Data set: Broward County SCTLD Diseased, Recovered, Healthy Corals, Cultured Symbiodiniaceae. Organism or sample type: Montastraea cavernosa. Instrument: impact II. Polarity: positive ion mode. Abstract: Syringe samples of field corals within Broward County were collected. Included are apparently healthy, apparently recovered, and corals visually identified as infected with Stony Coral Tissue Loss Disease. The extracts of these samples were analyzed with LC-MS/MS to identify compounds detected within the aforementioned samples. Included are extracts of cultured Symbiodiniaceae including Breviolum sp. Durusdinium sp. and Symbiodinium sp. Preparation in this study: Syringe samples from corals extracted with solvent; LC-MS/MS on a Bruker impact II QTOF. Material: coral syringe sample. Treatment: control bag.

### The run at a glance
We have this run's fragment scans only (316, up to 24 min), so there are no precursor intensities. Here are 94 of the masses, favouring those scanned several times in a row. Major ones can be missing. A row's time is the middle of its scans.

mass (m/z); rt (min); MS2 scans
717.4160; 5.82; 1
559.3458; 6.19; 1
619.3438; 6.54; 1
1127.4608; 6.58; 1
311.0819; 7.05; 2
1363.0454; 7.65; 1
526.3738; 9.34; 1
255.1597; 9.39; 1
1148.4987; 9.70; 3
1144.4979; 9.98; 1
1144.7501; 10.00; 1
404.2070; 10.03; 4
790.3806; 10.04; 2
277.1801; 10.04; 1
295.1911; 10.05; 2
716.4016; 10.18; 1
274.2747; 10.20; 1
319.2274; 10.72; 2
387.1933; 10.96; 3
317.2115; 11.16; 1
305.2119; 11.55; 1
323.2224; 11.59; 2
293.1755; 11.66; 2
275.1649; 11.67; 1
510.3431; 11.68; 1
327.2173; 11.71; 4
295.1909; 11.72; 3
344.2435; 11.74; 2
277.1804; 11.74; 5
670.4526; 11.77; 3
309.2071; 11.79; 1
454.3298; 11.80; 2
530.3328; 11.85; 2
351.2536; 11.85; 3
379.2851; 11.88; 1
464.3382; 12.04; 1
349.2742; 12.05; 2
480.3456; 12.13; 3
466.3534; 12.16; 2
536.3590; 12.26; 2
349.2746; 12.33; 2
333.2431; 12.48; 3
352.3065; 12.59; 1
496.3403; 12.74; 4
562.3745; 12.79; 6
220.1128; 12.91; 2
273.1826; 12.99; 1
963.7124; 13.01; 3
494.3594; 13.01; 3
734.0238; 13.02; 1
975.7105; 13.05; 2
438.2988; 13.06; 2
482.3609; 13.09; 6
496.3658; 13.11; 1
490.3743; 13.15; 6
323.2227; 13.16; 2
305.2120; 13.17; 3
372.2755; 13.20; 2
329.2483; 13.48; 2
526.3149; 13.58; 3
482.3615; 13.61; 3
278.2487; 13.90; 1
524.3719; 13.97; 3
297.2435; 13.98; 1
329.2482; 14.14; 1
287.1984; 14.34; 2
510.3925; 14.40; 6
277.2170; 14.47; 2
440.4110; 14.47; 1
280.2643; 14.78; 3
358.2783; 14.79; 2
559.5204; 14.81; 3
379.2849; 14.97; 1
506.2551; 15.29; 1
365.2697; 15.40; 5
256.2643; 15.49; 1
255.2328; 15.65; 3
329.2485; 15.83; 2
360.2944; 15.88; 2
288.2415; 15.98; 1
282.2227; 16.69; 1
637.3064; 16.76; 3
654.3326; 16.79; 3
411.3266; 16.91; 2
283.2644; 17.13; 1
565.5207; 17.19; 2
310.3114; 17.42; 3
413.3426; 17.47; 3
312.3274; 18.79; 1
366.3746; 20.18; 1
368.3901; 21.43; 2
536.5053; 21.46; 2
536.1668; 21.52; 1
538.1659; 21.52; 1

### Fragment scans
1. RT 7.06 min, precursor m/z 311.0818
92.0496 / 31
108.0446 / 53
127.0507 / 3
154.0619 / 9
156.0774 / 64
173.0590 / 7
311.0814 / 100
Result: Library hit: Sulfadimethoxine; C12H14N4O4S; [M+H]+; COc1cc(NS(=O)(=O)c2ccc(N)cc2)nc(OC)n1. Belongs to Benzenoids / Benzene and substituted derivatives.
Peak assignments:
- m/z 311.0814 C12H15N4O4S+ precursor
- m/z 156.0774 C6H10N3O2+
- m/z 154.0619 C6H8N3O2+
- m/z 127.0507 C5H7N2O2+
- m/z 108.0446 C6H6NO+
- m/z 92.0496 C6H6N+

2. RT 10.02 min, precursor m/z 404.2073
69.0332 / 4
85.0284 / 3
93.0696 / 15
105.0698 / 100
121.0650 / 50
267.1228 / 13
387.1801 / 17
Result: C22H30NO6+; most likely C22H26O6 as [M+NH4]+. No structure assigned. Confidence 0.96.
Possible structures for C22H26O6 [M+NH4]+ (probability):
- 47% Cc1ccc(C2OC3COC(c4ccc(C)cc4)OC3C(C(O)CO)O2)cc1
- 6% Cc1cccc(C2OC3COC(c4cccc(C)c4)OC3C(C(O)CO)O2)c1
- 5% Cc1ccccc1C1OC2COC(c3ccccc3C)OC2C(C(O)CO)O1
- 4% Cc1ccc(C2OCC(C3OC(c4ccc(C)cc4)OC3C(O)CO)O2)cc1
- 38% not listed
Peak assignments:
- m/z 387.1801 C22H27O6+ (loss of NH3)
- m/z 267.1228 C14H19O5+
- m/z 121.0650 C8H9O+
- m/z 105.0698 C8H9+
- m/z 93.0696 C7H9+

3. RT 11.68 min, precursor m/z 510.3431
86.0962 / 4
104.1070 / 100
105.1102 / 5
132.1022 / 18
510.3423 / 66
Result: Likely LDGCC 18:4, CCC=CCC=CCC=CCC=CCCCCC(=O)OCC(O)COC(OCC[N+](C)(C)C)C(=O)[O-] or a close isomer (C28H47NO7, [M+H]+). Confidence 0.78. Class: Fatty Acyls.
Peak assignments:
- m/z 510.3423 C28H48NO7+ precursor
- m/z 132.1022 C6H14NO2+
- m/z 104.1070 C5H14NO+
- m/z 86.0962 C5H12N+

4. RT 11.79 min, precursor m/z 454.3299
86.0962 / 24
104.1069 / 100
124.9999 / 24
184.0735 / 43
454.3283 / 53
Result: Probably LPC O-14:0, C22H48NO6P, as [M+H]+. Confidence 0.81.
Peak assignments:
- m/z 454.3283 C22H49NO6P+ precursor
- m/z 184.0735 C5H15NO4P+
- m/z 124.9999 C2H6O4P+
- m/z 104.1069 C5H14NO+
- m/z 86.0962 C5H12N+

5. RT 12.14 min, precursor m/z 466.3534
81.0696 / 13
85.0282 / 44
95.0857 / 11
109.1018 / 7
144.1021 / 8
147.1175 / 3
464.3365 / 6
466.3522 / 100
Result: acylcarnitine; CAR 20:3;O; C27H47NO5; [M+H]+.
Peak assignments:
- m/z 466.3522 C27H48NO5+ precursor
- m/z 147.1175 C11H15+
- m/z 144.1021 C7H14NO2+
- m/z 109.1018 C8H13+
- m/z 95.0857 C7H11+
- m/z 85.0282 C4H5O2+
- m/z 81.0696 C6H9+

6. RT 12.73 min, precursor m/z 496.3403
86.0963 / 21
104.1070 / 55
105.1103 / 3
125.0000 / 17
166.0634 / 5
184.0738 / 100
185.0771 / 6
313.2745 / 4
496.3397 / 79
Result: Fragments are those of a lysophosphatidylcholine. Mass fits LPC 16:0, C24H50NO7P, as [M+H]+.
Peak assignments:
- m/z 496.3397 C24H51NO7P+ precursor
- m/z 184.0738 C5H15NO4P+
- m/z 166.0634 C5H13NO3P+
- m/z 125.0000 C2H6O4P+
- m/z 104.1070 C5H14NO+
- m/z 86.0963 C5H12N+

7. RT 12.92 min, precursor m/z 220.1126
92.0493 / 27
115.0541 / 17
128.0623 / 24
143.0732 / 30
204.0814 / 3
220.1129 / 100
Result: [M+H]+ of C16H13N, probably N-phenyl-2H-naphthalen-1-imine, C1=Cc2ccccc2C(=Nc2ccccc2)C1. Confidence 0.72. Class: Naphthalenes.
Possible structures for C16H13N [M+H]+ (probability):
- 72% N-phenyl-2H-naphthalen-1-imine, C1=Cc2ccccc2C(=Nc2ccccc2)C1
- 6% N-phenyl-1H-naphthalen-2-imine, C1=Cc2ccccc2CC1=Nc1ccccc1
- 22% not listed
Peak assignments:
- m/z 220.1129 C16H14N+ precursor
- m/z 204.0814 C15H10N+ (loss of CH4)
- m/z 143.0732 C10H9N+•
- m/z 128.0623 C10H8+•
- m/z 115.0541 C9H7+
- m/z 92.0493 C6H6N+

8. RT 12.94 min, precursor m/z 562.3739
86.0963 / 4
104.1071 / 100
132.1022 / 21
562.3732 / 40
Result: [M+H]+ of C32H51NO7; a weak lead is LDGCC 22:6, CCC=CCC=CCC=CCC=CCC=CCC=CCCC(=O)OCC(O)COC(OCC[N+](C)(C)C)C(=O)[O-] or something close to it. Confidence 0.67. Class: Glycerolipids.
Peak assignments:
- m/z 562.3732 C32H52NO7+ precursor
- m/z 132.1022 C6H14NO2+
- m/z 104.1071 C5H14NO+
- m/z 86.0963 C5H12N+

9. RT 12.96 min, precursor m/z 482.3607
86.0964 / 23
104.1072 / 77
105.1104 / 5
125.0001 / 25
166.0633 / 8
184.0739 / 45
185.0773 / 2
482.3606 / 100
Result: LPC O-16:0, C24H52NO6P, [M+H]+ (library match). Belongs to ether lysophosphatidylcholine.
Peak assignments:
- m/z 482.3606 C24H53NO6P+ precursor
- m/z 184.0739 C5H15NO4P+
- m/z 166.0633 C5H13NO3P+
- m/z 125.0001 C2H6O4P+
- m/z 104.1072 C5H14NO+
- m/z 86.0964 C5H12N+

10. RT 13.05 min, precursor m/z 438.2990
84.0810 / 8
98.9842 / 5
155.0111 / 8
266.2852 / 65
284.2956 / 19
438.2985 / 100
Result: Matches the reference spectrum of LPE O-16:1: C21H44NO6P, ion [M+H]+. (ether lysophosphatidylethanolamine).
Peak assignments:
- m/z 438.2985 C21H45NO6P+ precursor
- m/z 284.2956 C18H38NO+
- m/z 266.2852 C18H36N+
- m/z 155.0111 C3H8O5P+
- m/z 98.9842 H4O4P+
- m/z 84.0810 C5H10N+

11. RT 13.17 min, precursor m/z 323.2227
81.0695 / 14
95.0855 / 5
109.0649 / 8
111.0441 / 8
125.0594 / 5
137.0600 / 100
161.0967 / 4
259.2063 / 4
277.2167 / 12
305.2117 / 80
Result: C19H31O4+; most likely C19H30O4 as [M+H]+. No structure assigned. Confidence 0.74.
Peak assignments:
- m/z 305.2117 C19H29O3+ (loss of H2O)
- m/z 277.2167 C18H29O2+ (loss of CH2O2)
- m/z 259.2063 C18H27O+ (loss of CH2O2 + H2O)
- m/z 137.0600 C8H9O2+
- m/z 125.0594 C7H9O2+
- m/z 111.0441 C6H7O2+
- m/z 109.0649 C7H9O+
- m/z 95.0855 C7H11+
- m/z 81.0695 C6H9+

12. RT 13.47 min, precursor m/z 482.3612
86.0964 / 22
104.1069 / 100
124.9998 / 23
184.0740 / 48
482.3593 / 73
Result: Probably LPC O-16:0, C24H52NO6P, as [M+H]+. Confidence 0.84.
Peak assignments:
- m/z 482.3593 C24H53NO6P+ precursor
- m/z 184.0740 C5H15NO4P+
- m/z 124.9998 C2H6O4P+
- m/z 104.1069 C5H14NO+
- m/z 86.0964 C5H12N+

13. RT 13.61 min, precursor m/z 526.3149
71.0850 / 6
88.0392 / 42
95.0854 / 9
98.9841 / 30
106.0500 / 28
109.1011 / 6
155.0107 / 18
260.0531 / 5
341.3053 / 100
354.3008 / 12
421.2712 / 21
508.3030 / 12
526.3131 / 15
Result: Level 3: C24H48NO9P | [M+H]+ | LPS 18:0 or isomer. (lysophosphatidylserine).
Peak assignments:
- m/z 526.3131 C24H49NO9P+ precursor
- m/z 421.2712 C21H42O6P+
- m/z 354.3008 C21H40NO3+
- m/z 341.3053 C21H41O3+
- m/z 155.0107 C3H8O5P+
- m/z 109.1011 C8H13+
- m/z 106.0500 C3H8NO3+
- m/z 98.9841 H4O4P+
- m/z 95.0854 C7H11+

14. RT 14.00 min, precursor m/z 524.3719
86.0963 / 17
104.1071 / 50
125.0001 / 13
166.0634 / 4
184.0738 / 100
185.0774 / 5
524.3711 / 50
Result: lysophosphatidylcholine; LPC 18:0; C26H54NO7P; [M+H]+.
Peak assignments:
- m/z 524.3711 C26H55NO7P+ precursor
- m/z 184.0738 C5H15NO4P+
- m/z 125.0001 C2H6O4P+
- m/z 104.1071 C5H14NO+
- m/z 86.0963 C5H12N+

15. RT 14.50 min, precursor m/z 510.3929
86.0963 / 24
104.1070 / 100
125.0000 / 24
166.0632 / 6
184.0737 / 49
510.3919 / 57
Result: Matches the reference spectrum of LPC O-18:0: C26H56NO6P, ion [M+H]+. (ether lysophosphatidylcholine).
Peak assignments:
- m/z 510.3919 C26H57NO6P+ precursor
- m/z 184.0737 C5H15NO4P+
- m/z 166.0632 C5H13NO3P+
- m/z 125.0000 C2H6O4P+
- m/z 104.1070 C5H14NO+
- m/z 86.0963 C5H12N+

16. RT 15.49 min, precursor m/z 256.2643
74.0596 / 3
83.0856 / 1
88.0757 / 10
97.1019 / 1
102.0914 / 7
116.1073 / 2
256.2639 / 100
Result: Formula C16H33NO, ion [M+H]+. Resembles Palmitamide (CCCCCCCCCCCCCCCC(N)=O) but not peak for peak; possibly an isomer. Shorthand FA 16:0 amide. The spectrum does not place double bonds or branches. Compound class: Lipids and lipid-like molecules / Fatty Acyls.
Peak assignments:
- m/z 256.2639 C16H34NO+ precursor
- m/z 116.1073 C6H14NO+
- m/z 102.0914 C5H12NO+
- m/z 97.1019 C7H13+
- m/z 88.0757 C4H10NO+
- m/z 83.0856 C6H11+
- m/z 74.0596 C3H8NO+

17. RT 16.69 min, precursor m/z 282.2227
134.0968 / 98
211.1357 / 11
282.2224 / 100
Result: [M+H]+ of C20H27N; best candidate, uncertain: N-phenyl-4-(2,4,4-trimethylpentan-2-yl)aniline, CC(C)(C)CC(C)(C)c1ccc(Nc2ccccc2)cc1. Confidence 0.57. Class: Benzene and substituted derivatives.
Possible structures for C20H27N [M+H]+ (probability):
- 57% N-phenyl-4-(2,4,4-trimethylpentan-2-yl)aniline, CC(C)(C)CC(C)(C)c1ccc(Nc2ccccc2)cc1
- 10% DBDPA, CC(C)(C)c1ccc(Nc2ccc(C(C)(C)C)cc2)cc1
- 6% 4-(2-methylheptan-2-yl)-N-phenylaniline, CCCCCC(C)(C)c1ccc(Nc2ccccc2)cc1
- 27% not listed
Peak assignments:
- m/z 282.2224 C20H28N+ precursor
- m/z 211.1357 C15H17N+•
- m/z 134.0968 C9H12N+

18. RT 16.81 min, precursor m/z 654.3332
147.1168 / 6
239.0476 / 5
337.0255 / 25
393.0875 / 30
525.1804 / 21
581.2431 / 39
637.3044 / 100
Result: [M+NH4]+ of C33H50O8P2; best candidate, uncertain: CC(C)(C)c1ccc(OP2(=O)OCC3(CO2)COP(=O)(Oc2ccc(C(C)(C)C)cc2C(C)(C)C)OC3)c(C(C)(C)C)c1. Confidence 0.62.
Possible structures for C33H50O8P2 [M+NH4]+ (probability):
- 62% CC(C)(C)c1ccc(OP2(=O)OCC3(CO2)COP(=O)(Oc2ccc(C(C)(C)C)cc2C(C)(C)C)OC3)c(C(C)(C)C)c1
- 38% not listed
Peak assignments:
- m/z 637.3044 C33H51O8P2+ (loss of NH3)
- m/z 581.2431 C29H43O8P2+ (loss of C4H11N)
- m/z 525.1804 C25H35O8P2+
- m/z 393.0875 C15H23O8P2+
- m/z 239.0476 C11H12O4P+
- m/z 147.1168 C11H15+

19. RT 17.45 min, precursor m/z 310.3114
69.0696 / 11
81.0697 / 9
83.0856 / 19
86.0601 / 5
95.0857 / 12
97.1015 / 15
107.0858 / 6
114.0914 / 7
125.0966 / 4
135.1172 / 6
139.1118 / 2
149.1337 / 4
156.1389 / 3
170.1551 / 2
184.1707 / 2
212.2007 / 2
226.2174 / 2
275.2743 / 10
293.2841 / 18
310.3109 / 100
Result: C20H40NO+; most likely C20H39NO as [M+H]+. No structure assigned. Confidence 0.83.
Peak assignments:
- m/z 310.3109 C20H40NO+ precursor
- m/z 293.2841 C20H37O+ (loss of NH3)
- m/z 275.2743 C20H35+ (loss of H2O + NH3)
- m/z 226.2174 C14H28NO+ (loss of C6H12)
- m/z 212.2007 C13H26NO+ (loss of C7H14)
- m/z 184.1707 C11H22NO+
- m/z 170.1551 C10H20NO+
- m/z 156.1389 C9H18NO+
- m/z 149.1337 C11H17+
- m/z 139.1118 C9H15O+
- m/z 135.1172 C10H15+
- m/z 125.0966 C8H13O+
- m/z 114.0914 C6H12NO+
- m/z 107.0858 C8H11+
- m/z 97.1015 C7H13+
- m/z 95.0857 C7H11+
- m/z 86.0601 C4H8NO+
- m/z 83.0856 C6H11+
- m/z 81.0697 C6H9+
- m/z 69.0696 C5H9+

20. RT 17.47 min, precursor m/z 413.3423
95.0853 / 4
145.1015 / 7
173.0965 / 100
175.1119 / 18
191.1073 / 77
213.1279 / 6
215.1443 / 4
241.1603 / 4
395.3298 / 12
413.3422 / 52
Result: C28H45O2+; most likely C28H44O2 as [M+H]+. No structure assigned. Confidence 0.98. Class: Steroids and steroid derivatives.
Possible structures for C28H44O2 [M+H]+ (probability):
- 20% CC(C)C(C)CCC(C)C1CCC2C3=C(CCC21C)C1(C)CCC(O)CC1=CC3=O (in silico)
- 80% not listed
Peak assignments:
- m/z 413.3422 C28H45O2+ precursor
- m/z 395.3298 C28H43O+ (loss of H2O)
- m/z 241.1603 C17H21O+
- m/z 215.1443 C15H19O+
- m/z 213.1279 C15H17O+
- m/z 191.1073 C12H15O2+
- m/z 175.1119 C12H15O+
- m/z 173.0965 C12H13O+
- m/z 145.1015 C11H13+
- m/z 95.0853 C7H11+

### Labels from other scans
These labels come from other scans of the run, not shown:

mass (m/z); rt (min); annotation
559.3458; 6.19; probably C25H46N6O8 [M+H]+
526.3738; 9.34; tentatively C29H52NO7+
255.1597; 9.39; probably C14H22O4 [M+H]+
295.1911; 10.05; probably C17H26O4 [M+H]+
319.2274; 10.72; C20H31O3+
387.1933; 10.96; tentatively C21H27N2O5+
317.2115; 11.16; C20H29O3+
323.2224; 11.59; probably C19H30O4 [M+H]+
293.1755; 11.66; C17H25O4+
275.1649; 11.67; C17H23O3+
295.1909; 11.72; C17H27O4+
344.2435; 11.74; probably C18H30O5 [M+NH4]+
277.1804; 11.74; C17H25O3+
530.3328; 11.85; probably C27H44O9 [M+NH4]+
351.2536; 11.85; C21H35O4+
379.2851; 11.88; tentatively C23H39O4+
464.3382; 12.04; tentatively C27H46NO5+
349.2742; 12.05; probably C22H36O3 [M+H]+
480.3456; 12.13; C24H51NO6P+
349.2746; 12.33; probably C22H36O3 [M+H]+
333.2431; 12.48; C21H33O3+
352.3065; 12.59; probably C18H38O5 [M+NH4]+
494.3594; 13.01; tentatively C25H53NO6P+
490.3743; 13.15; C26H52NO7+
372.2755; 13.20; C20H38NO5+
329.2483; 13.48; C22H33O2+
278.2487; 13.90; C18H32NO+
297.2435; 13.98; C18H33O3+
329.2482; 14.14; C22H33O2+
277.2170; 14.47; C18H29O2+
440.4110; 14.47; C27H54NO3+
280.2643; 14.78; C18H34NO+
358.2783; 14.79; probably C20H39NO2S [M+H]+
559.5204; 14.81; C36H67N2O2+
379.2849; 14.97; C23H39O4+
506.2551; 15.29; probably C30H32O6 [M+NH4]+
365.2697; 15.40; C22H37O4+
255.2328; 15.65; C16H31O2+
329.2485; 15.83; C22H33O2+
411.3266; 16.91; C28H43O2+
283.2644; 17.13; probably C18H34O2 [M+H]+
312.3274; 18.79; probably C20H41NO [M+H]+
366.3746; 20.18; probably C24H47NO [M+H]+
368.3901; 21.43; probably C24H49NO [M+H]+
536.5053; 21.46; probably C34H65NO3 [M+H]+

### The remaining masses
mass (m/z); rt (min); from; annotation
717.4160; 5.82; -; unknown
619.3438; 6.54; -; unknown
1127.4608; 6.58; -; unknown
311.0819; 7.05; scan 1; putatively Sulfadimethoxine, C12H14N4O4S [M+H]+, often an added standard
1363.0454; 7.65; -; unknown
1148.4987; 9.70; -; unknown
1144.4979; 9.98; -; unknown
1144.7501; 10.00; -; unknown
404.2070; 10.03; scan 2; probably C22H26O6 [M+NH4]+
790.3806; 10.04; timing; probably [2M+NH4]+ of the molecule that gives 404.2070 (C22H26O6)
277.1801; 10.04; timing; probably [M+H-H2O]+ of the molecule that gives 295.1911 (C17H26O4)
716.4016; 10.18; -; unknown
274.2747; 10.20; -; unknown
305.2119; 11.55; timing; probably [M+H-H2O]+ of the molecule that gives 323.2224 (C19H30O4)
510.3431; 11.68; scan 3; likely LDGCC 18:4 or an isomer, C28H47NO7 [M+H]+
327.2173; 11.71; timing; probably [M+H]+ of the molecule that gives 344.2435 (C18H30O5)
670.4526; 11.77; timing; probably [2M+NH4]+ of the molecule that gives 344.2435 (C18H30O5)
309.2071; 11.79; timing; probably [M+H-H2O]+ of the molecule that gives 344.2435 (C18H30O5)
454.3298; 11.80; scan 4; likely LPC O-14:0, C22H48NO6P [M+H]+
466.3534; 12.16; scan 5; CAR 20:3;O, C27H47NO5 [M+H]+
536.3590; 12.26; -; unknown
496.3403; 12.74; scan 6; LPC 16:0, C24H50NO7P [M+H]+
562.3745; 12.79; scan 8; tentatively LDGCC 22:6 or an isomer, C32H51NO7 [M+H]+
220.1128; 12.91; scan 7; likely N-phenyl-2H-naphthalen-1-imine, C16H13N [M+H]+
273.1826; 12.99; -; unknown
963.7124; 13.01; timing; probably [2M+H]+ of the molecule that gives 482.3609 (putatively LPC O-16:0)
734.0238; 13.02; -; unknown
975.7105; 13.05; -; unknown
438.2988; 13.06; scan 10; putatively LPE O-16:1, C21H44NO6P [M+H]+
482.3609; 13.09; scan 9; putatively LPC O-16:0, C24H52NO6P [M+H]+
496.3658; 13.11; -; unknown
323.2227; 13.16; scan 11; probably C19H30O4 [M+H]+
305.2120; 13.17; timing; probably [M+H-H2O]+ of the molecule that gives 323.2227 (C19H30O4)
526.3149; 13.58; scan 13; tentatively LPS 18:0 or an isomer, C24H48NO9P [M+H]+
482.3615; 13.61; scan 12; likely LPC O-16:0, C24H52NO6P [M+H]+
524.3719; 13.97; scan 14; LPC 18:0, C26H54NO7P [M+H]+
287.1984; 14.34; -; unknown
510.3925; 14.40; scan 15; putatively LPC O-18:0, C26H56NO6P [M+H]+
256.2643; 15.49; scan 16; tentatively Palmitamide or an isomer, C16H33NO [M+H]+, usually a lab contaminant
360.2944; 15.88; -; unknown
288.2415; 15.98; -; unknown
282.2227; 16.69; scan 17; tentatively N-phenyl-4-(2,4,4-trimethylpentan-2-yl)aniline, C20H27N [M+H]+, usually a lab contaminant
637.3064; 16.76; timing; probably [M+H]+ of the molecule that gives 654.3326 (C33H50O8P2), usually a lab contaminant
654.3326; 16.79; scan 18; tentatively CC(C)(C)c1ccc(OP2(=O)OCC3(CO2)COP(=O)(Oc2ccc(C(C)(C)C)cc2C(C)(C)C)OC3)c(C(C)(C)C)c1, C33H50O8P2 [M+NH4]+, usually a lab contaminant
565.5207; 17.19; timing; probably [2M+H]+ of the molecule that gives 283.2644 (C18H34O2)
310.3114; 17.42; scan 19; probably C20H39NO [M+H]+
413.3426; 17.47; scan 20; probably C28H44O2 [M+H]+
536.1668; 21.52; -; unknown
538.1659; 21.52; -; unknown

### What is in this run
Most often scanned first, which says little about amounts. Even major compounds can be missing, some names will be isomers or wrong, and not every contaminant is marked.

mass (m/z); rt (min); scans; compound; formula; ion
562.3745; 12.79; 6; tentatively LDGCC 22:6 or an isomer; C32H51NO7; [M+H]+
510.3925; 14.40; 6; putatively LPC O-18:0; C26H56NO6P; [M+H]+
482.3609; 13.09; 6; putatively LPC O-16:0; C24H52NO6P; [M+H]+
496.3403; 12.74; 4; LPC 16:0; C24H50NO7P; [M+H]+
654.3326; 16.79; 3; tentatively CC(C)(C)c1ccc(OP2(=O)OCC3(CO2)COP(=O)(Oc2ccc(C(C)(C)C)cc2C(C)(C)C)OC3)c(C(C)(C)C)c1, usually a lab contaminant; C33H50O8P2; [M+NH4]+
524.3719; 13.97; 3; LPC 18:0; C26H54NO7P; [M+H]+
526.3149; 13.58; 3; tentatively LPS 18:0 or an isomer; C24H48NO9P; [M+H]+
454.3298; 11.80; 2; likely LPC O-14:0; C22H48NO6P; [M+H]+
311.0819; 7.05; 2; putatively Sulfadimethoxine, often an added standard; C12H14N4O4S; [M+H]+
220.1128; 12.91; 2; likely N-phenyl-2H-naphthalen-1-imine; C16H13N; [M+H]+
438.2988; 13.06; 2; putatively LPE O-16:1; C21H44NO6P; [M+H]+
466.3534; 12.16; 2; CAR 20:3;O; C27H47NO5; [M+H]+
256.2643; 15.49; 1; tentatively Palmitamide or an isomer, usually a lab contaminant; C16H33NO; [M+H]+
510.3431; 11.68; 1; likely LDGCC 18:4 or an isomer; C28H47NO7; [M+H]+
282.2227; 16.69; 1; tentatively N-phenyl-4-(2,4,4-trimethylpentan-2-yl)aniline, usually a lab contaminant; C20H27N; [M+H]+